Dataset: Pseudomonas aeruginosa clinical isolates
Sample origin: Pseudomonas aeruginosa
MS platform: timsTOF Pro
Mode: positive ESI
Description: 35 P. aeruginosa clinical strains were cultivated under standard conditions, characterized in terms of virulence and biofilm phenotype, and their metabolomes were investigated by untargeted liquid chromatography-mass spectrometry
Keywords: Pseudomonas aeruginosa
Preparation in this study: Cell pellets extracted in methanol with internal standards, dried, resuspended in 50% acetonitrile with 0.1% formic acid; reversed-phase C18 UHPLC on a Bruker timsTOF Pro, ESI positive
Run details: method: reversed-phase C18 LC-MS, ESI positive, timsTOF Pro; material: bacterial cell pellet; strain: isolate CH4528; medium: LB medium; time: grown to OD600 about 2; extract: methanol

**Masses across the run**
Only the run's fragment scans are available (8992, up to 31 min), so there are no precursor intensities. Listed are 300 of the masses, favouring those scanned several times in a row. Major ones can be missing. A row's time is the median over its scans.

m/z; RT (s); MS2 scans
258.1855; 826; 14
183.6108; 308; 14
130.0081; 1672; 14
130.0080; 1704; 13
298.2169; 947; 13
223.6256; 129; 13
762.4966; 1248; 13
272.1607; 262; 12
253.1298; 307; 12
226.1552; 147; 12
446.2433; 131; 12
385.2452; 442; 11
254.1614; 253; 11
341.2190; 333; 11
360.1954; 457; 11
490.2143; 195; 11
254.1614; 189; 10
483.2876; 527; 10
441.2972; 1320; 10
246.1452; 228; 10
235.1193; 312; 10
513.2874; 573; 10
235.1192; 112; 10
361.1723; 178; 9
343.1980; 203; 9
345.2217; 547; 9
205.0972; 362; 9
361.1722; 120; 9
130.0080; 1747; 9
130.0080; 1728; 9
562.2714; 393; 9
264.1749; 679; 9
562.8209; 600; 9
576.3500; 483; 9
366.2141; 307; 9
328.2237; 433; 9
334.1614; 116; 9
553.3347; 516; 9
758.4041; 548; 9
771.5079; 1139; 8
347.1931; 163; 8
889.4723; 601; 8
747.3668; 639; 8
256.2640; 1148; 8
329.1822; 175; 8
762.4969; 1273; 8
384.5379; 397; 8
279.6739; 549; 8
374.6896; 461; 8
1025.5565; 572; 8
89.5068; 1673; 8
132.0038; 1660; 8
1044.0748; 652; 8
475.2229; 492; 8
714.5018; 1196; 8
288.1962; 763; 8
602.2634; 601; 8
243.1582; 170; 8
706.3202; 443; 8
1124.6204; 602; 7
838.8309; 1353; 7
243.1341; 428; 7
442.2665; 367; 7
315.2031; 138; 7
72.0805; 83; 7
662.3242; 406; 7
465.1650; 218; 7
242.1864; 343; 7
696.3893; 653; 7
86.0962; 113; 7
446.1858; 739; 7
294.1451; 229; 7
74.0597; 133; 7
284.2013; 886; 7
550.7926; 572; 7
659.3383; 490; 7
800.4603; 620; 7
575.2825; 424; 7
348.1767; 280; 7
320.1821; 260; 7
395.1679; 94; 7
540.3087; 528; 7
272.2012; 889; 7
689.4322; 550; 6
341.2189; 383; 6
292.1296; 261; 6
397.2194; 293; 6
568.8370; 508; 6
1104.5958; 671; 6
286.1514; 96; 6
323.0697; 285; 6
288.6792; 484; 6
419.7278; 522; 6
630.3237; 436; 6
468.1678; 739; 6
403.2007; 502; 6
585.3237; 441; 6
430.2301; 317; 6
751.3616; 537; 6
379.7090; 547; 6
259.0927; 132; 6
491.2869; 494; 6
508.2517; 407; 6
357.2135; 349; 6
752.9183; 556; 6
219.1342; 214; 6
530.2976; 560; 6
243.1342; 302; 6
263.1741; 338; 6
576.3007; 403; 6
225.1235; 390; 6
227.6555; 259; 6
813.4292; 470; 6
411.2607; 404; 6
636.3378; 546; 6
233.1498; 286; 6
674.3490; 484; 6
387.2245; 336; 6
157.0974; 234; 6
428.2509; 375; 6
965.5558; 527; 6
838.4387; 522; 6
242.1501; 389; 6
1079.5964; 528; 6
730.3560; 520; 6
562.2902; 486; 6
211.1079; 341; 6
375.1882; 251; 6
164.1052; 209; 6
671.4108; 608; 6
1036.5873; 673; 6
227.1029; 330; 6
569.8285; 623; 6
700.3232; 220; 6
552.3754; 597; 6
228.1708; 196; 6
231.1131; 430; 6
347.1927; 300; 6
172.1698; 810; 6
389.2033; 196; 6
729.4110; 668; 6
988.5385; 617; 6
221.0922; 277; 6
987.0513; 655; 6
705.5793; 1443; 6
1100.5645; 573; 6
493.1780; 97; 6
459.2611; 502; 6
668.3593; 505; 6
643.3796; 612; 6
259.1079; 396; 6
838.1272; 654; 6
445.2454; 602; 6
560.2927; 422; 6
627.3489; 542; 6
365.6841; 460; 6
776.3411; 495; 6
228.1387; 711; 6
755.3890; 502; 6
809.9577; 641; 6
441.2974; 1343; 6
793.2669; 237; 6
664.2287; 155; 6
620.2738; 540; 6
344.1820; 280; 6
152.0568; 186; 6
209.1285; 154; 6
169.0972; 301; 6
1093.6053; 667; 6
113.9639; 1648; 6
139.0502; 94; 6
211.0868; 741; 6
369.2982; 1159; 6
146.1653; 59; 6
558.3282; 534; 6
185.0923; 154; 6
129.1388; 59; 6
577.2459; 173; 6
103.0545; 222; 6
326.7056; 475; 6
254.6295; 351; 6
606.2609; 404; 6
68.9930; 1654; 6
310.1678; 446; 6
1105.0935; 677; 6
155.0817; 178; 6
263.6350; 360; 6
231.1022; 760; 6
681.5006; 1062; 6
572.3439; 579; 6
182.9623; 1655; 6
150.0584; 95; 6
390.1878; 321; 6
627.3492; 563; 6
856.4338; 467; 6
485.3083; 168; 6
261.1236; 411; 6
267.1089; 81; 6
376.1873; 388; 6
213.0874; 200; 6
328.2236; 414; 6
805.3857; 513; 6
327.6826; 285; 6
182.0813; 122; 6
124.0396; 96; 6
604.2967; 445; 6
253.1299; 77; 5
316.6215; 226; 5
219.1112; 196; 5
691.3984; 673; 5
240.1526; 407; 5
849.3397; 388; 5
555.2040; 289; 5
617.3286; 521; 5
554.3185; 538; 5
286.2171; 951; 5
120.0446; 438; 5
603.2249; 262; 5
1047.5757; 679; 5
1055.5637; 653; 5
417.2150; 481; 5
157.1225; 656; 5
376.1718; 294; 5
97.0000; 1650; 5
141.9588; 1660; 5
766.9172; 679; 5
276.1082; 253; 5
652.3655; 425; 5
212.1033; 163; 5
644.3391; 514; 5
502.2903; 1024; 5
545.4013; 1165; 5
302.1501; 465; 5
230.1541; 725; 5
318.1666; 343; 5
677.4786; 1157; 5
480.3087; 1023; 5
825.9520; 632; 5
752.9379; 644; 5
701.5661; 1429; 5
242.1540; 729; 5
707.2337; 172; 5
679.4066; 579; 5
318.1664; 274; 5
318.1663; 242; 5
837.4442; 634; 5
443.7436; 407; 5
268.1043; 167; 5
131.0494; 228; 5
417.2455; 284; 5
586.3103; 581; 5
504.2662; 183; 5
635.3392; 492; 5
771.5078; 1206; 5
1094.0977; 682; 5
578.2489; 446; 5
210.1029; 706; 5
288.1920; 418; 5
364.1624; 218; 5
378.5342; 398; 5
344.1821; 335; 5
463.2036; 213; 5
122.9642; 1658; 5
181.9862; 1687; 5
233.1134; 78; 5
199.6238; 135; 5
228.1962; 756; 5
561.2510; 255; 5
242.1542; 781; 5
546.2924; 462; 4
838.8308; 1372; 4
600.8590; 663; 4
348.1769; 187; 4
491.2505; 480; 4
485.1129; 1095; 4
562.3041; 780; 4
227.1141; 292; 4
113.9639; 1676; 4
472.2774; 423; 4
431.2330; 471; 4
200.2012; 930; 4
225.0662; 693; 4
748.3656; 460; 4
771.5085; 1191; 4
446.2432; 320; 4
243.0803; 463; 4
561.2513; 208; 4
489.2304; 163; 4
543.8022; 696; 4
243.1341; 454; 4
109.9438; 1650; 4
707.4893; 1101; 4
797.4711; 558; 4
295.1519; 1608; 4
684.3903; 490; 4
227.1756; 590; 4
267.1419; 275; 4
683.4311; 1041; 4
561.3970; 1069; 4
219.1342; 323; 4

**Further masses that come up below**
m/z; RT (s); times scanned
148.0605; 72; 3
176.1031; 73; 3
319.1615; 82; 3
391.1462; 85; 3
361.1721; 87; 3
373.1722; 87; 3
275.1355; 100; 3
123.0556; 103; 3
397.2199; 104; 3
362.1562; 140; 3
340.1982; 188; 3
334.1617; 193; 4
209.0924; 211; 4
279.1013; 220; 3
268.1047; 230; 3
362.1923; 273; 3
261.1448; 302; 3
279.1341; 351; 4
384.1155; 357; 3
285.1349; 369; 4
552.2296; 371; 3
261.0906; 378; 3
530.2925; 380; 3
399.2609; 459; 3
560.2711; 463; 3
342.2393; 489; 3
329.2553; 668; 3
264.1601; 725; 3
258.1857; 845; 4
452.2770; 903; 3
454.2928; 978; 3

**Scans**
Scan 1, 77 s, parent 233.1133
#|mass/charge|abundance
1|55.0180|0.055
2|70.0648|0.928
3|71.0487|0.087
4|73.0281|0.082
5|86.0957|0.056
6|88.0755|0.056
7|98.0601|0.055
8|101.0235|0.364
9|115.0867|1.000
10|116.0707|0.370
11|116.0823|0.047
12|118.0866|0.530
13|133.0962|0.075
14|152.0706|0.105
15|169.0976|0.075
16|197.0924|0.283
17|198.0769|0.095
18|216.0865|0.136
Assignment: [M+H]+ of C9H16N2O5, probably N2-Succinyl-ornithine, NCCCC(NC(=O)CCC(=O)O)C(=O)O. Likely class: Carboxylic acids and derivatives.
Chance of each structure for C9H16N2O5 [M+H]+:
0.74 N2-Succinyl-ornithine, NCCCC(NC(=O)CCC(=O)O)C(=O)O
0.26 not listed
Annotated peaks:
55.0180 = C3H3O+
70.0648 = C4H8N+
71.0487 = C4H7O+
73.0281 = C3H5O2+
86.0957 = C5H12N+
88.0755 = C4H10NO+
98.0601 = C5H8NO+
101.0235 = C4H5O3+ from *C(=O)CCC(=O)O
115.0867 = C5H11N2O+
116.0707 = C5H10NO2+ from *C(CCCN)C(=O)O
118.0866 = C5H12NO2+ from *C(CCCN)C(=O)O
152.0706 = C8H10NO2+
169.0976 = C8H13N2O2+ (CH2O2 + H2O lost)
197.0924 = C9H13N2O3+ (2 H2O lost)
198.0769 = C9H12NO4+ (H2O + NH3 lost)
216.0865 = C9H14NO5+ (NH3 lost)

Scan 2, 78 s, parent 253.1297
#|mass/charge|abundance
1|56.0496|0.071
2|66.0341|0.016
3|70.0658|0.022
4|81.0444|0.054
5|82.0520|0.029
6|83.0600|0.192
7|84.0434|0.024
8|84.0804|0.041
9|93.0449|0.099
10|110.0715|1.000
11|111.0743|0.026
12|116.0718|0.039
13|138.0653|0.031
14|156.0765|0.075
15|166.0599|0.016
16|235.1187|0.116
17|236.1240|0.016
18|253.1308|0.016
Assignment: [M+H]+ of C11H16N4O3; a weak lead is Histidylproline, NC(Cc1c[nH]cn1)C(=O)N1CCCC1C(=O)O or something close to it. Likely class: Carboxylic acids and derivatives.
Chance of each structure for C11H16N4O3 [M+H]+:
0.43 Histidylproline, NC(Cc1c[nH]cn1)C(=O)N1CCCC1C(=O)O
0.03 Pro-His, O=C(O)C(Cc1cnc[nH]1)NC(=O)C1CCCN1
0.54 not listed
Annotated peaks:
56.0496 = C3H6N+
81.0444 = C4H5N2+
83.0600 = C4H7N2+
84.0804 = C5H10N+
93.0449 = C5H5N2+
110.0715 = C5H8N3+
156.0765 = C6H10N3O2+ (C5H7NO lost)
235.1187 = C11H15N4O2+ (H2O lost)
253.1308 = C11H17N4O3+ (precursor)

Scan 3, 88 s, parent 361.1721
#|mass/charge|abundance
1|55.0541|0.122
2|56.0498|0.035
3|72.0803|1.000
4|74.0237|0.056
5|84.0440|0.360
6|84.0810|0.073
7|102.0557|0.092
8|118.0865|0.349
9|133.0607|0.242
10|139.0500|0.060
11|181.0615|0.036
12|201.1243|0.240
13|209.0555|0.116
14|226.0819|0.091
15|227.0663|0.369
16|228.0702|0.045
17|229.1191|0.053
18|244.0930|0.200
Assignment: [M+H]+ of C14H24N4O7; a weak lead is Val-Glu-Asn, CC(C)C(N)C(=O)NC(CCC(=O)O)C(=O)NC(CC(N)=O)C(=O)O or something close to it.
Chance of each structure for C14H24N4O7 [M+H]+:
0.16 Val-Glu-Asn, CC(C)C(N)C(=O)NC(CCC(=O)O)C(=O)NC(CC(N)=O)C(=O)O
0.84 not listed
Annotated peaks:
55.0541 = C4H7+
72.0803 = C4H10N+
74.0237 = C2H4NO2+
84.0440 = C4H6NO+
84.0810 = C5H10N+
102.0557 = C4H8NO2+
118.0865 = C5H12NO2+
133.0607 = C4H9N2O3+
139.0500 = C6H7N2O2+
201.1243 = C9H17N2O3+
226.0819 = C9H12N3O4+
227.0663 = C9H11N2O5+
229.1191 = C10H17N2O4+
244.0930 = C9H14N3O5+

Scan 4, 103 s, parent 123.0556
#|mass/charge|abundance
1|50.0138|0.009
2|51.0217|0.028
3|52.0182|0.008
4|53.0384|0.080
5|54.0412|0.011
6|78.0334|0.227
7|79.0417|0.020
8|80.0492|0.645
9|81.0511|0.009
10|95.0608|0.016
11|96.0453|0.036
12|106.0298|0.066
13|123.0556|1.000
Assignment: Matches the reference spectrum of Nicotinamide. Formula C6H6N2O, ion [M+H]+, structure NC(=O)c1cccnc1. Stereochemistry is not determined. Belongs to Organoheterocyclic compounds > Pyridines and derivatives.
Annotated peaks:
52.0182 = C3H2N+ (C3H5NO lost)
53.0384 = C4H5+ (C2H2N2O lost)
78.0334 = C5H4N+ (CH3NO lost)
80.0492 = C5H6N+ (HNCO lost)
95.0608 = C5H7N2+ (CO lost)
96.0453 = C5H6NO+ (HCN lost)
106.0298 = C6H4NO+ (NH3 lost)
123.0556 = C6H7N2O+ (precursor)

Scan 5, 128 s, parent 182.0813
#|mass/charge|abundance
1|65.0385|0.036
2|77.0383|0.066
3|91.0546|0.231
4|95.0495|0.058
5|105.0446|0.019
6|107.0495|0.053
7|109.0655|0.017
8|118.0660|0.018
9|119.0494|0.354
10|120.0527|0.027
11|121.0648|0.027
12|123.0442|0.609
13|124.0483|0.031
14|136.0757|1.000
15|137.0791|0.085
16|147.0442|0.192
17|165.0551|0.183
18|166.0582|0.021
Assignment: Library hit: Tyrosine; C9H11NO3; [M+H]+; NC(Cc1ccc(O)cc1)C(=O)O. No standard was run, so an isomer is possible. Compound class: Organic acids and derivatives > Carboxylic acids and derivatives.
Annotated peaks:
65.0385 = C5H5+
77.0383 = C6H5+
91.0546 = C7H7+ (C2H5NO3 lost)
95.0495 = C6H7O+ (C3H5NO2 lost)
107.0495 = C7H7O+ (C2H5NO2 lost)
109.0655 = C7H9O+ (C2H3NO2 lost)
119.0494 = C8H7O+ (CH5NO2 lost)
121.0648 = C8H9O+ (CH3NO2 lost)
123.0442 = C7H7O2+ (C2H5NO lost)
136.0757 = C8H10NO+ (CH2O2 lost)
147.0442 = C9H7O2+ (H2O + NH3 lost)
165.0551 = C9H9O3+ (NH3 lost)

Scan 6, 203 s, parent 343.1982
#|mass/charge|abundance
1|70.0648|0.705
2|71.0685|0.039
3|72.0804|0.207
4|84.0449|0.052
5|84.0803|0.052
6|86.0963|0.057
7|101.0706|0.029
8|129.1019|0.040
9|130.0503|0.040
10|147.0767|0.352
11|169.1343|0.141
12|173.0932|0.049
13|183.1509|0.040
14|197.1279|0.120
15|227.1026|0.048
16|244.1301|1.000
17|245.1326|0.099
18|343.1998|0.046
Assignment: [M+H]+ of C15H26N4O5; a weak lead is Val-Pro-Gln, CC(C)C(N)C(=O)N1CCCC1C(=O)NC(CCC(N)=O)C(=O)O or something close to it. Likely class: Carboxylic acids and derivatives.
Annotated peaks:
70.0648 = C4H8N+
72.0804 = C4H10N+
84.0449 = C4H6NO+
84.0803 = C5H10N+
86.0963 = C5H12N+
130.0503 = C5H8NO3+
147.0767 = C5H11N2O3+
169.1343 = C9H17N2O+
173.0932 = C7H13N2O3+
197.1279 = C10H17N2O2+
227.1026 = C10H15N2O4+
244.1301 = C10H18N3O4+ (C5H9NO lost)
343.1998 = C15H27N4O5+ (precursor)

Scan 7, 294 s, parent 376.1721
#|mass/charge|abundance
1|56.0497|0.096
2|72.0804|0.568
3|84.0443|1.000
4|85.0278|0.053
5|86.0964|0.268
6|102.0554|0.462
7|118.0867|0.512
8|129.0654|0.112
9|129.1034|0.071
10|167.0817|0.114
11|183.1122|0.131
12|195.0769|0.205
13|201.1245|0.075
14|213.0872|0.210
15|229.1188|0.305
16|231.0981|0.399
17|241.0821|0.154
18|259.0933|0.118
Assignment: [M+H]+ of C15H25N3O8; a weak lead is Glu-Glu-Val, CC(C)C(NC(=O)C(CCC(=O)O)NC(=O)C(N)CCC(=O)O)C(=O)O or something close to it. Likely class: Polypeptides.
Annotated peaks:
56.0497 = C3H6N+
72.0804 = C4H10N+
84.0443 = C4H6NO+
85.0278 = C4H5O2+
86.0964 = C5H12N+
102.0554 = C4H8NO2+
118.0867 = C5H12NO2+
129.0654 = C5H9N2O2+
167.0817 = C8H11N2O2+
183.1122 = C9H15N2O2+
195.0769 = C9H11N2O3+
201.1245 = C9H17N2O3+
213.0872 = C9H13N2O4+
229.1188 = C10H17N2O4+
231.0981 = C9H15N2O5+
241.0821 = C10H13N2O5+
259.0933 = C10H15N2O6+

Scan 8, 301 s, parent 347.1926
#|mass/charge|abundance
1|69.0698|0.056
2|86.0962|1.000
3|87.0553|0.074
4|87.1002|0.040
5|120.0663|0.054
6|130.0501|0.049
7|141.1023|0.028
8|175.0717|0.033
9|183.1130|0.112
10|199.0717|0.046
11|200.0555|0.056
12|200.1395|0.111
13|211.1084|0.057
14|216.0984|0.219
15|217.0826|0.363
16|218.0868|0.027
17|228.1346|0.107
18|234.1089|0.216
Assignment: [M+H]+ of C14H26N4O6; a weak lead is Ile-Asn-Thr, CCC(C)C(N)C(=O)NC(CC(N)=O)C(=O)NC(C(=O)O)C(C)O or something close to it. Likely class: Polypeptides.
Chance of each structure for C14H26N4O6 [M+H]+:
0.42 Ile-Asn-Thr, CCC(C)C(N)C(=O)NC(CC(N)=O)C(=O)NC(C(=O)O)C(C)O
0.07 Leu-Asn-Thr, CC(C)CC(N)C(=O)NC(CC(N)=O)C(=O)NC(C(=O)O)C(C)O
0.51 not listed
Annotated peaks:
69.0698 = C5H9+
86.0962 = C5H12N+
87.0553 = C3H7N2O+
120.0663 = C4H10NO3+
130.0501 = C5H8NO3+
183.1130 = C9H15N2O2+
199.0717 = C8H11N2O4+
200.0555 = C8H10NO5+
200.1395 = C9H18N3O2+
211.1084 = C10H15N2O3+
216.0984 = C8H14N3O4+
217.0826 = C8H13N2O5+
228.1346 = C10H18N3O3+
234.1089 = C8H16N3O5+

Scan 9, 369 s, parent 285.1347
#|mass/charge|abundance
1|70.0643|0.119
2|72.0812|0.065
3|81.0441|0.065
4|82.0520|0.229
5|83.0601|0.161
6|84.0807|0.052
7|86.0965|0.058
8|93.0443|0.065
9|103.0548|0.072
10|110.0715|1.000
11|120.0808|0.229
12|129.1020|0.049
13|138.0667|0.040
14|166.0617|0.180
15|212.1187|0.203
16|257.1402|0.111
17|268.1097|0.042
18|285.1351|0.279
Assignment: [M+H]+ of C15H16N4O2; a weak lead is CYCLO(-HIS-PHE), O=C1NC(Cc2cnc[nH]2)C(=O)NC1Cc1ccccc1 or something close to it. Likely class: Carboxylic acids and derivatives.
Annotated peaks:
70.0643 = C4H8N+
72.0812 = C4H10N+
81.0441 = C4H5N2+
83.0601 = C4H7N2+
84.0807 = C5H10N+
86.0965 = C5H12N+
93.0443 = C5H5N2+
103.0548 = C8H7+
110.0715 = C5H8N3+
120.0808 = C8H10N+
166.0617 = C7H8N3O2+
212.1187 = C13H14N3+ (C2H3NO2 lost)
257.1402 = C14H17N4O+ (CO lost)
285.1351 = C15H17N4O2+ (precursor)

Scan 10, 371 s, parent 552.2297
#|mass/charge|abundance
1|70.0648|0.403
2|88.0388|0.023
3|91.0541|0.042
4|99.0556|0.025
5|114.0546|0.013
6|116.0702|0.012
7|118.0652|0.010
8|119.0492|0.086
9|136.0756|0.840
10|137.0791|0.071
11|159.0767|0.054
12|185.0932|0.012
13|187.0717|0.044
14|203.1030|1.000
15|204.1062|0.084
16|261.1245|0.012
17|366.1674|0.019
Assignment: [M+H]+ of C24H33N5O10; a weak lead is CC(NC(=O)C(N)CC(=O)O)C(=O)NC(Cc1ccc(O)cc1)C(=O)N1CCCC1C(=O)NC(CO)C(=O)O or something close to it. Likely class: Polypeptides.
Chance of each structure for C24H33N5O10 [M+H]+:
0.24 CC(NC(=O)C(N)CC(=O)O)C(=O)NC(Cc1ccc(O)cc1)C(=O)N1CCCC1C(=O)NC(CO)C(=O)O
0.03 NCC(=O)NC(CCC(=O)O)C(=O)NC(Cc1ccc(O)cc1)C(=O)N1CCCC1C(=O)NC(CO)C(=O)O (in silico)
0.73 not listed
Annotated peaks:
70.0648 = C4H8N+
91.0541 = C7H7+
119.0492 = C8H7O+
136.0756 = C8H10NO+
159.0767 = C6H11N2O3+
187.0717 = C7H11N2O4+
203.1030 = C8H15N2O4+

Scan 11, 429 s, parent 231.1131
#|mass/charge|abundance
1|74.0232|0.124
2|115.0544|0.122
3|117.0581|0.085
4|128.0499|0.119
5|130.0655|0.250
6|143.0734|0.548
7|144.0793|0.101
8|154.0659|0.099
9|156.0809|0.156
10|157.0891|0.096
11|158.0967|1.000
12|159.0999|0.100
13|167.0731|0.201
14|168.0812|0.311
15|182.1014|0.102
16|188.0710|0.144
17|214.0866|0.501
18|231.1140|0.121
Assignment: C13H14N2O2, [M+H]+: Tetrahydroharman-3-carboxylic acid or an isomer (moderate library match). CC1NC(C(=O)O)Cc2c1[nH]c1ccccc21. (Alkaloids and derivatives / Harmala alkaloids).
Annotated peaks:
74.0232 = C2H4NO2+
115.0544 = C9H7+
130.0655 = C9H8N+
143.0734 = C10H9N+•
154.0659 = C11H8N+ (C2H7NO2 lost)
156.0809 = C11H10N+ (C2H5NO2 lost)
158.0967 = C11H12N+ (C2H3NO2 lost)
167.0731 = C12H9N+•
168.0812 = C12H10N+ (CH5NO2 lost)
188.0710 = C11H10NO2+ (C2H5N lost)
214.0866 = C13H12NO2+ (NH3 lost)
231.1140 = C13H15N2O2+ (precursor)

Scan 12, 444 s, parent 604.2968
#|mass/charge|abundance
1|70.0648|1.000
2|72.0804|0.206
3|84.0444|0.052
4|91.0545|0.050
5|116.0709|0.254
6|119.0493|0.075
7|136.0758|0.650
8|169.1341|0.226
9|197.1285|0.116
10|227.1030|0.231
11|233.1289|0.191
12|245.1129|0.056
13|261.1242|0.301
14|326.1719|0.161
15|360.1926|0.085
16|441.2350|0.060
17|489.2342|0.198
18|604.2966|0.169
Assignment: Likely beta-casochemotide-1, CC(C)C(NC(=O)C1CCCN1C(=O)C(N)Cc1ccc(O)cc1)C(=O)NC(CCC(=O)O)C(=O)N1CCCC1C(=O)O or a close isomer (C29H41N5O9, [M+H]+). Likely class: Polypeptides.
Annotated peaks:
70.0648 = C4H8N+
72.0804 = C4H10N+
84.0444 = C4H6NO+
91.0545 = C7H7+
116.0709 = C5H10NO2+
119.0493 = C8H7O+
136.0758 = C8H10NO+
169.1341 = C9H17N2O+
197.1285 = C10H17N2O2+
227.1030 = C10H15N2O4+
233.1289 = C13H17N2O2+
245.1129 = C10H17N2O5+
261.1242 = C14H17N2O3+
326.1719 = C15H24N3O5+
360.1926 = C19H26N3O4+
441.2350 = C20H33N4O7+
489.2342 = C24H33N4O7+
604.2966 = C29H42N5O9+ (precursor)

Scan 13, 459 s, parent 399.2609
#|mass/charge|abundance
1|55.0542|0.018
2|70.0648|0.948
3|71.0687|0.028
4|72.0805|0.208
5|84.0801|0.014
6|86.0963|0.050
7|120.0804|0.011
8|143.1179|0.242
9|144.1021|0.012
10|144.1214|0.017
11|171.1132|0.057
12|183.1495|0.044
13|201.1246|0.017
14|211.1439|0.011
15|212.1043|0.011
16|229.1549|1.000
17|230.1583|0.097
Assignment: [M+H]+ of C19H34N4O5; a weak lead is CCC(C)C(NC(=O)C1CCCN1C(=O)C(NC(=O)C(C)N)C(C)C)C(=O)O or something close to it.
Chance of each structure for C19H34N4O5 [M+H]+:
0.36 CCC(C)C(NC(=O)C1CCCN1C(=O)C(NC(=O)C(C)N)C(C)C)C(=O)O
0.03 CC(C)CC(NC(=O)C1CCCN1C(=O)C(NC(=O)C(C)N)C(C)C)C(=O)O (in silico)
0.61 not listed
Annotated peaks:
70.0648 = C4H8N+
72.0805 = C4H10N+
86.0963 = C5H12N+
143.1179 = C7H15N2O+
171.1132 = C8H15N2O2+
183.1495 = C10H19N2O+
229.1549 = C11H21N2O3+

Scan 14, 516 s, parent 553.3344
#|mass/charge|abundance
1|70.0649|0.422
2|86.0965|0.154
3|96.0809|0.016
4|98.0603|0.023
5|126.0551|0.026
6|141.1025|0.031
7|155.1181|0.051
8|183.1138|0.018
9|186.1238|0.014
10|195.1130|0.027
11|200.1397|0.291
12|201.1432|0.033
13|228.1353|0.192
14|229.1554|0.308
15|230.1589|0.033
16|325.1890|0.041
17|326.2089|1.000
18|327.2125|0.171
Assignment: [M+H]+ of C26H44N6O7; a weak lead is CCC(C)C(NC(=O)C(N)CC(N)=O)C(=O)N1CCCC1C(=O)N1CCCC1C(=O)NC(CC(C)C)C(=O)O or something close to it. Likely class: Polypeptides.
Annotated peaks:
70.0649 = C4H8N+
86.0965 = C5H12N+
155.1181 = C8H15N2O+
200.1397 = C9H18N3O2+
228.1353 = C10H18N3O3+
229.1554 = C11H21N2O3+

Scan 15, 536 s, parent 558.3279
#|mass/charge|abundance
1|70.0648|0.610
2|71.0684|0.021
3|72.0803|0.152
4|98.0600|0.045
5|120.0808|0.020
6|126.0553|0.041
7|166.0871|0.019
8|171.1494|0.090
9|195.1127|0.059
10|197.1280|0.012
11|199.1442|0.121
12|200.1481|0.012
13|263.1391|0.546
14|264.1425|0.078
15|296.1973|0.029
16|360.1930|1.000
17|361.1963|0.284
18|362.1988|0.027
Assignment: Likely CC(C)C(N)C(=O)NC(C(=O)N1CCCC1C(=O)N1CCCC1C(=O)NC(Cc1ccccc1)C(=O)O)C(C)C or a close isomer (C29H43N5O6, [M+H]+). Likely class: Polypeptides.
Annotated peaks:
70.0648 = C4H8N+
72.0803 = C4H10N+
98.0600 = C5H8NO+
126.0553 = C6H8NO2+
171.1494 = C9H19N2O+
195.1127 = C10H15N2O2+
199.1442 = C10H19N2O2+
263.1391 = C14H19N2O3+
360.1930 = C19H26N3O4+

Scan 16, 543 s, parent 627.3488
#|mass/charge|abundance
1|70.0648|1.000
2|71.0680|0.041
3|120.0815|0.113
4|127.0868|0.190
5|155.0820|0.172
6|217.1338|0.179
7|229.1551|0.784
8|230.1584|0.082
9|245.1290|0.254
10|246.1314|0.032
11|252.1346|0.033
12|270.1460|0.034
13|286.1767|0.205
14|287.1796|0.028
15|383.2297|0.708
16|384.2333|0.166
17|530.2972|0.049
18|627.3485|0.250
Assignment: Likely Isoleucine, L-prolyl-phenylalanyl-prolylglycyl-prolyl-, CCC(C)C(NC(=O)C1CCCN1C(=O)CNC(=O)C1CCCN1C(=O)C(Cc1ccccc1)NC(=O)C1CCCN1)C(=O)O or a close isomer (C32H46N6O7, [M+H]+). Likely class: Polypeptides.
Annotated peaks:
70.0648 = C4H8N+
120.0815 = C8H10N+
127.0868 = C6H11N2O+
155.0820 = C7H11N2O2+
217.1338 = C13H17N2O+
229.1551 = C11H21N2O3+
245.1290 = C14H17N2O2+
286.1767 = C13H24N3O4+
383.2297 = C18H31N4O5+
530.2972 = C27H40N5O6+ (C5H7NO lost)
627.3485 = C32H47N6O7+ (precursor)

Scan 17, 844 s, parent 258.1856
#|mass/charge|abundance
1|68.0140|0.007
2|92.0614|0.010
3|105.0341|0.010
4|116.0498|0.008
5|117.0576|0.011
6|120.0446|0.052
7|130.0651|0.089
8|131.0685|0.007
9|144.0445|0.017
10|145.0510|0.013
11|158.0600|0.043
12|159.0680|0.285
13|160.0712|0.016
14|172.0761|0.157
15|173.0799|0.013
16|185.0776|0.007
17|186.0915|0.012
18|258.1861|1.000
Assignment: Tentatively 2-n-octyl-4-hydroxyquinoline, CCCCCCCCc1cc(=O)c2ccccc2[nH]1 (C17H23NO, [M+H]+). Likely class: Quinolines and derivatives.
Chance of each structure for C17H23NO [M+H]+:
0.69 2-n-octyl-4-hydroxyquinoline, CCCCCCCCc1cc(=O)c2ccccc2[nH]1
0.03 2-(6-methylheptyl)-1H-quinolin-4-one, CC(C)CCCCCc1cc(=O)c2ccccc2[nH]1
0.28 not listed
Annotated peaks:
120.0446 = C7H6NO+
130.0651 = C9H8N+
144.0445 = C9H6NO+
158.0600 = C10H8NO+
159.0680 = C10H9NO+•
172.0761 = C11H10NO+ (C6H14 lost)
186.0915 = C12H12NO+ (C5H12 lost)
258.1861 = C17H24NO+ (precursor)

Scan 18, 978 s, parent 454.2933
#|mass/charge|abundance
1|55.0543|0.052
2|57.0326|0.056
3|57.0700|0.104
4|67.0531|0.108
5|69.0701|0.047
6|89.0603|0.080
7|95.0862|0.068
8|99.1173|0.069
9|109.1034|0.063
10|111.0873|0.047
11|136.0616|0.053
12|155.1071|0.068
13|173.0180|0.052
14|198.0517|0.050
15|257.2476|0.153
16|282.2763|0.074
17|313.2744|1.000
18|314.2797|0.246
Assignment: [M+H]+ of LPE 16:0, C21H44NO7P (rule-based lipid annotation). The spectrum gives chain length, not branching or attachment site.
Annotated peaks:
55.0543 = C4H7+
57.0700 = C4H9+
69.0701 = C5H9+
89.0603 = C4H9O2+
95.0862 = C7H11+
99.1173 = C7H15+
136.0616 = C4H10NO4+
155.1071 = C9H15O2+
257.2476 = C16H33O2+
313.2744 = C19H37O3+

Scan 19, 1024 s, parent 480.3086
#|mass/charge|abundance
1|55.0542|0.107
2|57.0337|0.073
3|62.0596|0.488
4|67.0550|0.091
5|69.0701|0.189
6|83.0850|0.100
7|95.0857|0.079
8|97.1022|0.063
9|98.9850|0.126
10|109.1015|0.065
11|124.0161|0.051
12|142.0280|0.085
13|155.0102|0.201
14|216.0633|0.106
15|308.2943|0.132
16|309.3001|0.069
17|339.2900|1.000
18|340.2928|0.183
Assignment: lysophosphatidylethanolamine; LPE 18:1; C23H46NO7P; [M+H]+. The chain is known only by its carbons and double bonds.
Annotated peaks:
55.0542 = C4H7+
57.0337 = C3H5O+
62.0596 = C2H8NO+
67.0550 = C5H7+
69.0701 = C5H9+
83.0850 = C6H11+
95.0857 = C7H11+
97.1022 = C7H13+
98.9850 = H4O4P+
109.1015 = C8H13+
124.0161 = C2H7NO3P+
155.0102 = C3H8O5P+
216.0633 = C5H15NO6P+
308.2943 = C20H38NO+
339.2900 = C21H39O3+

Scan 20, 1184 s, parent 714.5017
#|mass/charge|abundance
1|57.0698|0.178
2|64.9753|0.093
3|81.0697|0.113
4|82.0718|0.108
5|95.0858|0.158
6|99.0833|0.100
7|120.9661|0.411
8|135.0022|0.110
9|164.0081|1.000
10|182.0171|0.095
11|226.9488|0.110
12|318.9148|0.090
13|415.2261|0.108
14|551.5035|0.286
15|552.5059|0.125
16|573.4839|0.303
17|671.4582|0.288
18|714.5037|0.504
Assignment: A weak lead: PE 32:0, C37H74NO8P, [M+Na]+. A better scan would help confirm this.
Annotated peaks:
57.0698 = C4H9+
81.0697 = C6H9+
95.0858 = C7H11+
164.0081 = C2H8NNaO4P+
573.4839 = C35H66NaO4+
714.5037 = C37H74NNaO8P+ (precursor)

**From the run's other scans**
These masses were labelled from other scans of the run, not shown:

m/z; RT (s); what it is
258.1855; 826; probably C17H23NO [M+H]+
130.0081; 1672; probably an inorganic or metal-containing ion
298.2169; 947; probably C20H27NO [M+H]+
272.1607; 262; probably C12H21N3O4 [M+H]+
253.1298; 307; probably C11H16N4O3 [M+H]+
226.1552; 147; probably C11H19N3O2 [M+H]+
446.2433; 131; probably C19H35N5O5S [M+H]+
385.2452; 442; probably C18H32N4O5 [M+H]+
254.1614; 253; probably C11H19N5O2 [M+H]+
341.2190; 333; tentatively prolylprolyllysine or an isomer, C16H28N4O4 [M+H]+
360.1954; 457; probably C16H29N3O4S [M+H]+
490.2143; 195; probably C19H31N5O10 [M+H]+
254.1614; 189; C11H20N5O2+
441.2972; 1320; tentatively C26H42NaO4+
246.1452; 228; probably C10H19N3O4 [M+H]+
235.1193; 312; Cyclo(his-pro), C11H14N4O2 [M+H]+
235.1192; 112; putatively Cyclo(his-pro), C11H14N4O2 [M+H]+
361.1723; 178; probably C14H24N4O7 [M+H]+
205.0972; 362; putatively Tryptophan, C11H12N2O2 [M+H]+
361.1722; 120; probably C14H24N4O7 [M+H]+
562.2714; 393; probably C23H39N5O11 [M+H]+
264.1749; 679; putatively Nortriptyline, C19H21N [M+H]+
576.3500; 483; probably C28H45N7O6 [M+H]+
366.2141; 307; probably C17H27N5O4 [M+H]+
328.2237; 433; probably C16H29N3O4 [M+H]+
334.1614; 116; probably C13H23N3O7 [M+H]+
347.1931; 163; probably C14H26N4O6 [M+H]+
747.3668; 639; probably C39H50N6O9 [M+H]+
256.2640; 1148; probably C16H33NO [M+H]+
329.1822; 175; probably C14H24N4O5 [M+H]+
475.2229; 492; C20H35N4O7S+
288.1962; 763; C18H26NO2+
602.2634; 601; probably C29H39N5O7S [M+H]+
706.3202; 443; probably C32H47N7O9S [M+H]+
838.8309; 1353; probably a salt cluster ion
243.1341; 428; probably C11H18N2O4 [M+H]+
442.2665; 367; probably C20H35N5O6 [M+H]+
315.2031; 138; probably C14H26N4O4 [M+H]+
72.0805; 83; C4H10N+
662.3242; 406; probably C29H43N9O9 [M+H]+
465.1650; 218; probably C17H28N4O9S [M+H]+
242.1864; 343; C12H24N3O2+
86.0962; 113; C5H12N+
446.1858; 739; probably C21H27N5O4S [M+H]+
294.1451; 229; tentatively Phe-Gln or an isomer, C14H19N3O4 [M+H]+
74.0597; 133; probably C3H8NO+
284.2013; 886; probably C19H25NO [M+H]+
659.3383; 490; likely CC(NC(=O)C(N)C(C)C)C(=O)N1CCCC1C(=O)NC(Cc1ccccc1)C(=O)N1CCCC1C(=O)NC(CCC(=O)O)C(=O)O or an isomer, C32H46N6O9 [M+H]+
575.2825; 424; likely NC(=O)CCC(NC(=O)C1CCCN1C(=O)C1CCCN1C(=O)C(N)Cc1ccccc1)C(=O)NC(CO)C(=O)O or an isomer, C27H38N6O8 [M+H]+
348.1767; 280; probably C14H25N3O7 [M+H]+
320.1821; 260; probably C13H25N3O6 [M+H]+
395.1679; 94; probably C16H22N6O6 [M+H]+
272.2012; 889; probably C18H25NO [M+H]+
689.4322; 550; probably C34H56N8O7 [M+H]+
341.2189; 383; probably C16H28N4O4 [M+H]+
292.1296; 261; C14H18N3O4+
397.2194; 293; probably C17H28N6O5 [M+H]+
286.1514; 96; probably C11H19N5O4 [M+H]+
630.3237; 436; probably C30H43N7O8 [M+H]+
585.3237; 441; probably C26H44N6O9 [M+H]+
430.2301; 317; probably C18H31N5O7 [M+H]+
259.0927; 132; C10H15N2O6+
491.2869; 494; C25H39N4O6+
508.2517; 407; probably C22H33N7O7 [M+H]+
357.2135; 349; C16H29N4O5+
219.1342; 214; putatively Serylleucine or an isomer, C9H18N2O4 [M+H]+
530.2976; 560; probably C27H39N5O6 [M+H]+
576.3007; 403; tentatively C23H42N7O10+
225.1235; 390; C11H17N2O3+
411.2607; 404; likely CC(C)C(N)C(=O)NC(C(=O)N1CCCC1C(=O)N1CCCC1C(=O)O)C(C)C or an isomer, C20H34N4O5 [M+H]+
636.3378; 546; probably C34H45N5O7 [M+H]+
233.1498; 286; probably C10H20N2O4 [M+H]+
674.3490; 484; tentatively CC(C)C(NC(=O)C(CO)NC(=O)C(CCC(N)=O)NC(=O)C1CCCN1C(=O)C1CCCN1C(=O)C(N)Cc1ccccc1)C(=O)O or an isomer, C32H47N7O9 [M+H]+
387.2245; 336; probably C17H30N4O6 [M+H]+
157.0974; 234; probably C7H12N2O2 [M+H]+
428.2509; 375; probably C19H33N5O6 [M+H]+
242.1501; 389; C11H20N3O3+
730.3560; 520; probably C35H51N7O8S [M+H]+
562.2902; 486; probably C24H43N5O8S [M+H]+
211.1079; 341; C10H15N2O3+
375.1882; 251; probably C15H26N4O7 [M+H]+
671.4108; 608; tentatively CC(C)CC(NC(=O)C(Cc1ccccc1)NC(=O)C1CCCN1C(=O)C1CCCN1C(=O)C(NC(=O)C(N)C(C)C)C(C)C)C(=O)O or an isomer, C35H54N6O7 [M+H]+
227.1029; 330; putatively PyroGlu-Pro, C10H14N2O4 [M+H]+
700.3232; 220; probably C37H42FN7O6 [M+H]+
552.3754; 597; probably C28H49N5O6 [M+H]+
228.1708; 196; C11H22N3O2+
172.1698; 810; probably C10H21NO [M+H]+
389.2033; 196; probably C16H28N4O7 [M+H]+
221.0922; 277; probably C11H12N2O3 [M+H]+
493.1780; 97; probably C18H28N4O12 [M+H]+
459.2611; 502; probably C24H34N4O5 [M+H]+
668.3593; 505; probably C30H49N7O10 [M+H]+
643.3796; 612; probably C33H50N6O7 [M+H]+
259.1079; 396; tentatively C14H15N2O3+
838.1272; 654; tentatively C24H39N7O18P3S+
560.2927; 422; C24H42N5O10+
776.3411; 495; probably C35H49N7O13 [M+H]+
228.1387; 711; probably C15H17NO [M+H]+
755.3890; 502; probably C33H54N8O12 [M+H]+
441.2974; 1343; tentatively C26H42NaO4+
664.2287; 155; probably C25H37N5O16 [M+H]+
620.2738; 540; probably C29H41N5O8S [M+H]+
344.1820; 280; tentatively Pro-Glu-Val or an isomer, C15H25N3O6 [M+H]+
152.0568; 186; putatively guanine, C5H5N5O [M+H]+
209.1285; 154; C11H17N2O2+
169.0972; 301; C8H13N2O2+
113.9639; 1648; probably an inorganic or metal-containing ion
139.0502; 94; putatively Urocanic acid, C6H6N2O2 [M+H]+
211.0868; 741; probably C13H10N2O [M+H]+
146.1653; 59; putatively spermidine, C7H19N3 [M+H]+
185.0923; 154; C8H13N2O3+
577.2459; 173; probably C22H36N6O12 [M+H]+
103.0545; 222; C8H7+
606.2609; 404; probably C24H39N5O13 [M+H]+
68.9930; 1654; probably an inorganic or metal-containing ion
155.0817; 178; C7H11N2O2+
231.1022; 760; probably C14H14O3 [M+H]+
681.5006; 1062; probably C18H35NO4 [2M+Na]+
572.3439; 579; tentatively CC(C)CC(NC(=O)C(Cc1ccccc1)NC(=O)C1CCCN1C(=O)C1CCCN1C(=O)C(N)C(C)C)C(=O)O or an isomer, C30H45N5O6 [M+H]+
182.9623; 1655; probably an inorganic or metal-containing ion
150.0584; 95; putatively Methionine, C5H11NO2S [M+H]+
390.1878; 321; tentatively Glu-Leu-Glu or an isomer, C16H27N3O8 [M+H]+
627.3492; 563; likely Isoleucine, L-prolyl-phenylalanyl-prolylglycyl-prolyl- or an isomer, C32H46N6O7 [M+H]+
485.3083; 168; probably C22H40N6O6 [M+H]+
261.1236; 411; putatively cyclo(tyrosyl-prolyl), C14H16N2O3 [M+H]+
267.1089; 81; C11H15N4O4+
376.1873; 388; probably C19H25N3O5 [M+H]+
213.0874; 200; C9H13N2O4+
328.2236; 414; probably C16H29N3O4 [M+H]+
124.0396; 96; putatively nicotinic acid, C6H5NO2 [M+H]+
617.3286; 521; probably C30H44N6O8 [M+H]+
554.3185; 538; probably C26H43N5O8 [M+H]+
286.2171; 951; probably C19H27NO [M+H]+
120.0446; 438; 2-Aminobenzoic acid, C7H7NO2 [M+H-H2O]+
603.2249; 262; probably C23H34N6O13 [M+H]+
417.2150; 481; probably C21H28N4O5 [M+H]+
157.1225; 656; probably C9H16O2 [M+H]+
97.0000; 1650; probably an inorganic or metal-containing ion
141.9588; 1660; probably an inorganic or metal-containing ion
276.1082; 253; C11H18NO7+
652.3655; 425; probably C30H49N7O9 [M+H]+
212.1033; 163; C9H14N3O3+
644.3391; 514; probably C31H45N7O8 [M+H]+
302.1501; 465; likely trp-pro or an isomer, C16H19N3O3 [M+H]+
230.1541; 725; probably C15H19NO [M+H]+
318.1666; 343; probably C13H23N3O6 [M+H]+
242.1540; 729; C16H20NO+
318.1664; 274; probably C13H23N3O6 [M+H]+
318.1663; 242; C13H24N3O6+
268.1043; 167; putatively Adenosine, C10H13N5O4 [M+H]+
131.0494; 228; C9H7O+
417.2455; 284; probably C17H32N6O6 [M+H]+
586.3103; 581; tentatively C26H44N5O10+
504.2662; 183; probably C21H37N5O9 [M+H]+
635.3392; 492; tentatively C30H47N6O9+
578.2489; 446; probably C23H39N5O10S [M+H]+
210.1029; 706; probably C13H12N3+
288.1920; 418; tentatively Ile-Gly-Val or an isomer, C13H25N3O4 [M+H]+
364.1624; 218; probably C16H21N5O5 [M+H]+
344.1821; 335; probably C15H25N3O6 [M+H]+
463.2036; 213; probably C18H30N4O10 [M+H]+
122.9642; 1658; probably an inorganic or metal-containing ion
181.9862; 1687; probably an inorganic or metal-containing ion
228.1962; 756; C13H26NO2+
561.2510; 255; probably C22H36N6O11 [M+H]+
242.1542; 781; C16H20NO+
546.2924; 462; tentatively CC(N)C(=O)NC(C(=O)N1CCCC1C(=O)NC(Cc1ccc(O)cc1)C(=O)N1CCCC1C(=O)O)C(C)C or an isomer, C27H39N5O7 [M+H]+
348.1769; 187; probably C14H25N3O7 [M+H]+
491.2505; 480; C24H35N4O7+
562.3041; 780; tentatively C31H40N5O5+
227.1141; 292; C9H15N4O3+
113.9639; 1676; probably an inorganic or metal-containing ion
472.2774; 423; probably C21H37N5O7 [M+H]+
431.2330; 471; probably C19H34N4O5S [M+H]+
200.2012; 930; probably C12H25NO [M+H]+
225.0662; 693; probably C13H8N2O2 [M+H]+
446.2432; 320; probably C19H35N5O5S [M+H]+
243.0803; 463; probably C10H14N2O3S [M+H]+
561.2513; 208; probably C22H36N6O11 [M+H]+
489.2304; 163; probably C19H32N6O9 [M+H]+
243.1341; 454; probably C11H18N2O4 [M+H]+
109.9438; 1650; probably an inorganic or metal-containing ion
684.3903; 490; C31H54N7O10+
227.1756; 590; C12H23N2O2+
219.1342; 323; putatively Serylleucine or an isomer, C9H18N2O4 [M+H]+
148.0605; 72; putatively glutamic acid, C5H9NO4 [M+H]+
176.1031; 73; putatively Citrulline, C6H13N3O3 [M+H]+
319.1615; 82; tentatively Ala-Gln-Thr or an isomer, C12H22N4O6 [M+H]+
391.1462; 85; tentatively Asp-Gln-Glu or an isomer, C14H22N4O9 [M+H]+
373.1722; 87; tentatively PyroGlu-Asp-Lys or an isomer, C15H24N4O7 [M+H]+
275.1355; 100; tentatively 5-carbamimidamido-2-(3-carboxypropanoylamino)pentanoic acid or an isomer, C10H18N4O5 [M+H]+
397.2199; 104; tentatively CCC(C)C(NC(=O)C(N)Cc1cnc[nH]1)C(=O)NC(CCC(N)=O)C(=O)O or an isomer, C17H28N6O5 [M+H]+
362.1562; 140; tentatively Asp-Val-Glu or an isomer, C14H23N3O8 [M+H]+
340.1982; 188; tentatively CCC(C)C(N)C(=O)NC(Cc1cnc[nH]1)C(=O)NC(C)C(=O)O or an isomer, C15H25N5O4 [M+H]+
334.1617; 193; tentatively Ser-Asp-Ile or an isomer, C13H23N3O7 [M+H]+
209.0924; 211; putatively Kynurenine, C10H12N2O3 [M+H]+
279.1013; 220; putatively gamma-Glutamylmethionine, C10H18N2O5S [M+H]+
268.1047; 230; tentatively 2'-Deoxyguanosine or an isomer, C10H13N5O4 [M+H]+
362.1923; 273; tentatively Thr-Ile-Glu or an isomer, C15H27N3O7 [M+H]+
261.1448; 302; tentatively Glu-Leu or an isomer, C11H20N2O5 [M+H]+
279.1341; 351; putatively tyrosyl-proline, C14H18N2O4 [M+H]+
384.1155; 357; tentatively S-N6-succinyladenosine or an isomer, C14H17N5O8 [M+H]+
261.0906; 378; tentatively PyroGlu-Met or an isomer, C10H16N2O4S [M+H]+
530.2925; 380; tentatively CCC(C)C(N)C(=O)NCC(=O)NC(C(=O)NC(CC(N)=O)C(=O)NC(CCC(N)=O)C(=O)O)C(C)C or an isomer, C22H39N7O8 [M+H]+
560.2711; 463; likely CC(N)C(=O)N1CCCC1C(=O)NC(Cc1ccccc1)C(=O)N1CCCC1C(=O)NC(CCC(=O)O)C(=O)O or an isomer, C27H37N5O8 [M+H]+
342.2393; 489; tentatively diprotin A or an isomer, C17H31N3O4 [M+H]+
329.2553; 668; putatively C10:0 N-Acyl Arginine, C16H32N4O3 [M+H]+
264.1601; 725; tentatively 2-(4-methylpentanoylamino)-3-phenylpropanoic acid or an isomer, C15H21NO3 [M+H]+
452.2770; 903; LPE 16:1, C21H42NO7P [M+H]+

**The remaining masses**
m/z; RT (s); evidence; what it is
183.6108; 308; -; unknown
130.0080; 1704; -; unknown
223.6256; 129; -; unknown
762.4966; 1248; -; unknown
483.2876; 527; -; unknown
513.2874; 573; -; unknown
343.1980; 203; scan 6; tentatively Val-Pro-Gln or an isomer, C15H26N4O5 [M+H]+
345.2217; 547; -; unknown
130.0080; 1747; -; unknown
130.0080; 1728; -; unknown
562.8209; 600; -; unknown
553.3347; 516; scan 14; tentatively CCC(C)C(NC(=O)C(N)CC(N)=O)C(=O)N1CCCC1C(=O)N1CCCC1C(=O)NC(CC(C)C)C(=O)O or an isomer, C26H44N6O7 [M+H]+
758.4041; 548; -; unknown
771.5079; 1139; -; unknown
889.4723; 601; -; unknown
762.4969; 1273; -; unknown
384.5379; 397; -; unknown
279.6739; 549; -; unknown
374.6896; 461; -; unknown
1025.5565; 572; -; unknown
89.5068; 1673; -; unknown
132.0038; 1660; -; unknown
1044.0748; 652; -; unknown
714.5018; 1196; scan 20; tentatively PE 32:0, C37H74NO8P [M+Na]+
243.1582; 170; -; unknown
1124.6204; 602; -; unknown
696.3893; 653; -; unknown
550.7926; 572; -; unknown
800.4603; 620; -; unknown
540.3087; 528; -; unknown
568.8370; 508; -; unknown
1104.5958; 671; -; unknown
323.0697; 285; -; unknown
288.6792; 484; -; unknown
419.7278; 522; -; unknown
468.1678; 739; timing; probably [M+Na]+ of the molecule that gives 446.1858 (C21H27N5O4S)
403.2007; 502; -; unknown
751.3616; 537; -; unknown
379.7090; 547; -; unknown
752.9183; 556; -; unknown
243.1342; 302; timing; probably [M+H-H2O]+ of the molecule that gives 261.1448 (tentatively Glu-Leu or an isomer)
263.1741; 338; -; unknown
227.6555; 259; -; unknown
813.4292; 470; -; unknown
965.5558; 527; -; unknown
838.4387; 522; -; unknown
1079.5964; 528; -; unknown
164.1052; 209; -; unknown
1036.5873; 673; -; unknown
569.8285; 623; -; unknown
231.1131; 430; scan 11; tentatively Tetrahydroharman-3-carboxylic acid or an isomer, C13H14N2O2 [M+H]+
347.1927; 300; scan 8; tentatively Ile-Asn-Thr or an isomer, C14H26N4O6 [M+H]+
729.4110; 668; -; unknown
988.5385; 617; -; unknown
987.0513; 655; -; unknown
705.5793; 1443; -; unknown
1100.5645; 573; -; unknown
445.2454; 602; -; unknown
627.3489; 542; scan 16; likely Isoleucine, L-prolyl-phenylalanyl-prolylglycyl-prolyl- or an isomer, C32H46N6O7 [M+H]+
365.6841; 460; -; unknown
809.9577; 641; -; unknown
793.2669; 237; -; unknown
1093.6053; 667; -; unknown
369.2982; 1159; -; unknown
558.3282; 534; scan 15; likely CC(C)C(N)C(=O)NC(C(=O)N1CCCC1C(=O)N1CCCC1C(=O)NC(Cc1ccccc1)C(=O)O)C(C)C or an isomer, C29H43N5O6 [M+H]+
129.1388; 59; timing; probably [M+H-NH3]+ of the molecule that gives 146.1653 (putatively spermidine)
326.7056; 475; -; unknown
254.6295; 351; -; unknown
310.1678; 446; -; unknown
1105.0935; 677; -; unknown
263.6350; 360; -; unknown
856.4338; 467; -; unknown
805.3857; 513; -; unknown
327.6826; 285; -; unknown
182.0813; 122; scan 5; putatively Tyrosine, C9H11NO3 [M+H]+
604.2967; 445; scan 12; likely beta-casochemotide-1 or an isomer, C29H41N5O9 [M+H]+
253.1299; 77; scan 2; tentatively Histidylproline or an isomer, C11H16N4O3 [M+H]+
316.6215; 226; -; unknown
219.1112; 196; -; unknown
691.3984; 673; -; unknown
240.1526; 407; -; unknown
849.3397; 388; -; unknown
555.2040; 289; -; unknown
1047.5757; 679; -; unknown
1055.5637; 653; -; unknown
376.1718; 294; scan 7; tentatively Glu-Glu-Val or an isomer, C15H25N3O8 [M+H]+
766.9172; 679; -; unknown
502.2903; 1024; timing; probably [M+Na]+ of the molecule that gives 480.3087 (LPE 18:1)
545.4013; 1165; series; likely an ethoxylated polymer, in a series with steps of C2H4O
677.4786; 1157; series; likely an ethoxylated polymer, in a series with steps of C2H4O
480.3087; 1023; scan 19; LPE 18:1, C23H46NO7P [M+H]+
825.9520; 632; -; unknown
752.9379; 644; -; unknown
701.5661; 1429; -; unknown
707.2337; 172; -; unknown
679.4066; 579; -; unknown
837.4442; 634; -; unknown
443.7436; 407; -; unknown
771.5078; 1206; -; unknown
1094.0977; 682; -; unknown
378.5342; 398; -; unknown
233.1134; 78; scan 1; likely N2-Succinyl-ornithine, C9H16N2O5 [M+H]+
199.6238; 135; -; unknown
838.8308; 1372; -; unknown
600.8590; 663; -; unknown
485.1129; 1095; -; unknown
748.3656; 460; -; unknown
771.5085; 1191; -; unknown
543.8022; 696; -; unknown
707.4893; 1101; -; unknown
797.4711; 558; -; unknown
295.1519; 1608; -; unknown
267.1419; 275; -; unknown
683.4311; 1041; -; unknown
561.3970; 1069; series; likely an ethoxylated polymer, in a series with steps of C2H4O
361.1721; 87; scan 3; tentatively Val-Glu-Asn or an isomer, C14H24N4O7 [M+H]+
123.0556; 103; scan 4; putatively Nicotinamide, C6H6N2O [M+H]+
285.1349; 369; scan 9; tentatively CYCLO(-HIS-PHE) or an isomer, C15H16N4O2 [M+H]+
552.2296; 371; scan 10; tentatively CC(NC(=O)C(N)CC(=O)O)C(=O)NC(Cc1ccc(O)cc1)C(=O)N1CCCC1C(=O)NC(CO)C(=O)O or an isomer, C24H33N5O10 [M+H]+
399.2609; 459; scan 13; tentatively CCC(C)C(NC(=O)C1CCCN1C(=O)C(NC(=O)C(C)N)C(C)C)C(=O)O or an isomer, C19H34N4O5 [M+H]+
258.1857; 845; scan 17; tentatively 2-n-octyl-4-hydroxyquinoline, C17H23NO [M+H]+
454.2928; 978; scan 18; LPE 16:0, C21H44NO7P [M+H]+

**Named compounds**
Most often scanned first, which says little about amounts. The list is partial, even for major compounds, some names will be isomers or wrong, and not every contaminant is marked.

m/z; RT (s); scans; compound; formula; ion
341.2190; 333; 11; tentatively prolylprolyllysine or an isomer; C16H28N4O4; [M+H]+
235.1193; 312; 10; Cyclo(his-pro); C11H14N4O2; [M+H]+
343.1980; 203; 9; tentatively Val-Pro-Gln or an isomer; C15H26N4O5; [M+H]+
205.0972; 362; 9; putatively Tryptophan; C11H12N2O2; [M+H]+
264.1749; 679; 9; putatively Nortriptyline; C19H21N; [M+H]+
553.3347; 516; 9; tentatively CCC(C)C(NC(=O)C(N)CC(N)=O)C(=O)N1CCCC1C(=O)N1CCCC1C(=O)NC(CC(C)C)C(=O)O or an isomer; C26H44N6O7; [M+H]+
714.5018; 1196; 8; tentatively PE 32:0; C37H74NO8P; [M+Na]+
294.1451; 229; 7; tentatively Phe-Gln or an isomer; C14H19N3O4; [M+H]+
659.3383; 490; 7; likely CC(NC(=O)C(N)C(C)C)C(=O)N1CCCC1C(=O)NC(Cc1ccccc1)C(=O)N1CCCC1C(=O)NC(CCC(=O)O)C(=O)O or an isomer; C32H46N6O9; [M+H]+
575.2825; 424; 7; likely NC(=O)CCC(NC(=O)C1CCCN1C(=O)C1CCCN1C(=O)C(N)Cc1ccccc1)C(=O)NC(CO)C(=O)O or an isomer; C27H38N6O8; [M+H]+
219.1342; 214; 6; putatively Serylleucine or an isomer; C9H18N2O4; [M+H]+
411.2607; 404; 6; likely CC(C)C(N)C(=O)NC(C(=O)N1CCCC1C(=O)N1CCCC1C(=O)O)C(C)C or an isomer; C20H34N4O5; [M+H]+
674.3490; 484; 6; tentatively CC(C)C(NC(=O)C(CO)NC(=O)C(CCC(N)=O)NC(=O)C1CCCN1C(=O)C1CCCN1C(=O)C(N)Cc1ccccc1)C(=O)O or an isomer; C32H47N7O9; [M+H]+
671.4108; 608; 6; tentatively CC(C)CC(NC(=O)C(Cc1ccccc1)NC(=O)C1CCCN1C(=O)C1CCCN1C(=O)C(NC(=O)C(N)C(C)C)C(C)C)C(=O)O or an isomer; C35H54N6O7; [M+H]+
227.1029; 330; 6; putatively PyroGlu-Pro; C10H14N2O4; [M+H]+
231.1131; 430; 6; tentatively Tetrahydroharman-3-carboxylic acid or an isomer; C13H14N2O2; [M+H]+
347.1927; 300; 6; tentatively Ile-Asn-Thr or an isomer; C14H26N4O6; [M+H]+
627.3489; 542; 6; likely Isoleucine, L-prolyl-phenylalanyl-prolylglycyl-prolyl- or an isomer; C32H46N6O7; [M+H]+
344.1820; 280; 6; tentatively Pro-Glu-Val or an isomer; C15H25N3O6; [M+H]+
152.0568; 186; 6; putatively guanine; C5H5N5O; [M+H]+
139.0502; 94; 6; putatively Urocanic acid; C6H6N2O2; [M+H]+
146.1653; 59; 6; putatively spermidine; C7H19N3; [M+H]+
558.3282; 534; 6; likely CC(C)C(N)C(=O)NC(C(=O)N1CCCC1C(=O)N1CCCC1C(=O)NC(Cc1ccccc1)C(=O)O)C(C)C or an isomer; C29H43N5O6; [M+H]+
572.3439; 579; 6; tentatively CC(C)CC(NC(=O)C(Cc1ccccc1)NC(=O)C1CCCN1C(=O)C1CCCN1C(=O)C(N)C(C)C)C(=O)O or an isomer; C30H45N5O6; [M+H]+
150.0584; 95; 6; putatively Methionine; C5H11NO2S; [M+H]+
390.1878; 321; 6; tentatively Glu-Leu-Glu or an isomer; C16H27N3O8; [M+H]+
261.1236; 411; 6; putatively cyclo(tyrosyl-prolyl); C14H16N2O3; [M+H]+
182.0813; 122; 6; putatively Tyrosine; C9H11NO3; [M+H]+
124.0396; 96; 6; putatively nicotinic acid; C6H5NO2; [M+H]+
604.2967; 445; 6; likely beta-casochemotide-1 or an isomer; C29H41N5O9; [M+H]+
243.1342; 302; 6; tentatively Glu-Leu or an isomer; C11H20N2O5; probably [M+H-H2O]+
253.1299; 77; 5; tentatively Histidylproline or an isomer; C11H16N4O3; [M+H]+
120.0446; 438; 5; 2-Aminobenzoic acid; C7H7NO2; [M+H-H2O]+
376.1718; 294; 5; tentatively Glu-Glu-Val or an isomer; C15H25N3O8; [M+H]+
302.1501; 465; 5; likely trp-pro or an isomer; C16H19N3O3; [M+H]+
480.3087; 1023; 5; LPE 18:1; C23H46NO7P; [M+H]+
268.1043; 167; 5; putatively Adenosine; C10H13N5O4; [M+H]+
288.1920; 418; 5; tentatively Ile-Gly-Val or an isomer; C13H25N3O4; [M+H]+
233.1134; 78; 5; likely N2-Succinyl-ornithine; C9H16N2O5; [M+H]+
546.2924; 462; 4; tentatively CC(N)C(=O)NC(C(=O)N1CCCC1C(=O)NC(Cc1ccc(O)cc1)C(=O)N1CCCC1C(=O)O)C(C)C or an isomer; C27H39N5O7; [M+H]+
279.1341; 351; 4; putatively tyrosyl-proline; C14H18N2O4; [M+H]+
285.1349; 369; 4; tentatively CYCLO(-HIS-PHE) or an isomer; C15H16N4O2; [M+H]+
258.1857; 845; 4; tentatively 2-n-octyl-4-hydroxyquinoline; C17H23NO; [M+H]+
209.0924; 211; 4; putatively Kynurenine; C10H12N2O3; [M+H]+
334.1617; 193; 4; tentatively Ser-Asp-Ile or an isomer; C13H23N3O7; [M+H]+
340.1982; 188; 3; tentatively CCC(C)C(N)C(=O)NC(Cc1cnc[nH]1)C(=O)NC(C)C(=O)O or an isomer; C15H25N5O4; [M+H]+
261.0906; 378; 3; tentatively PyroGlu-Met or an isomer; C10H16N2O4S; [M+H]+
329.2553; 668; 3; putatively C10:0 N-Acyl Arginine; C16H32N4O3; [M+H]+
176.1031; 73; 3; putatively Citrulline; C6H13N3O3; [M+H]+
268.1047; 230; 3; tentatively 2'-Deoxyguanosine or an isomer; C10H13N5O4; [M+H]+
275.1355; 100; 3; tentatively 5-carbamimidamido-2-(3-carboxypropanoylamino)pentanoic acid or an isomer; C10H18N4O5; [M+H]+
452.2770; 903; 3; LPE 16:1; C21H42NO7P; [M+H]+
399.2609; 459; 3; tentatively CCC(C)C(NC(=O)C1CCCN1C(=O)C(NC(=O)C(C)N)C(C)C)C(=O)O or an isomer; C19H34N4O5; [M+H]+
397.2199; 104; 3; tentatively CCC(C)C(NC(=O)C(N)Cc1cnc[nH]1)C(=O)NC(CCC(N)=O)C(=O)O or an isomer; C17H28N6O5; [M+H]+
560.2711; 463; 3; likely CC(N)C(=O)N1CCCC1C(=O)NC(Cc1ccccc1)C(=O)N1CCCC1C(=O)NC(CCC(=O)O)C(=O)O or an isomer; C27H37N5O8; [M+H]+
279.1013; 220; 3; putatively gamma-Glutamylmethionine; C10H18N2O5S; [M+H]+
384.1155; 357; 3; tentatively S-N6-succinyladenosine or an isomer; C14H17N5O8; [M+H]+
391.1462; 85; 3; tentatively Asp-Gln-Glu or an isomer; C14H22N4O9; [M+H]+
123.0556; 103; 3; putatively Nicotinamide; C6H6N2O; [M+H]+
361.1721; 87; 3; tentatively Val-Glu-Asn or an isomer; C14H24N4O7; [M+H]+
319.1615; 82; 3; tentatively Ala-Gln-Thr or an isomer; C12H22N4O6; [M+H]+
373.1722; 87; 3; tentatively PyroGlu-Asp-Lys or an isomer; C15H24N4O7; [M+H]+
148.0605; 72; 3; putatively glutamic acid; C5H9NO4; [M+H]+
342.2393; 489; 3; tentatively diprotin A or an isomer; C17H31N3O4; [M+H]+
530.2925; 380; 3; tentatively CCC(C)C(N)C(=O)NCC(=O)NC(C(=O)NC(CC(N)=O)C(=O)NC(CCC(N)=O)C(=O)O)C(C)C or an isomer; C22H39N7O8; [M+H]+
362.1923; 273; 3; tentatively Thr-Ile-Glu or an isomer; C15H27N3O7; [M+H]+
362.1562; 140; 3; tentatively Asp-Val-Glu or an isomer; C14H23N3O8; [M+H]+
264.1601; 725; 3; tentatively 2-(4-methylpentanoylamino)-3-phenylpropanoic acid or an isomer; C15H21NO3; [M+H]+
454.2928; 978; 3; LPE 16:0; C21H44NO7P; [M+H]+
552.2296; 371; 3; tentatively CC(NC(=O)C(N)CC(=O)O)C(=O)NC(Cc1ccc(O)cc1)C(=O)N1CCCC1C(=O)NC(CO)C(=O)O or an isomer; C24H33N5O10; [M+H]+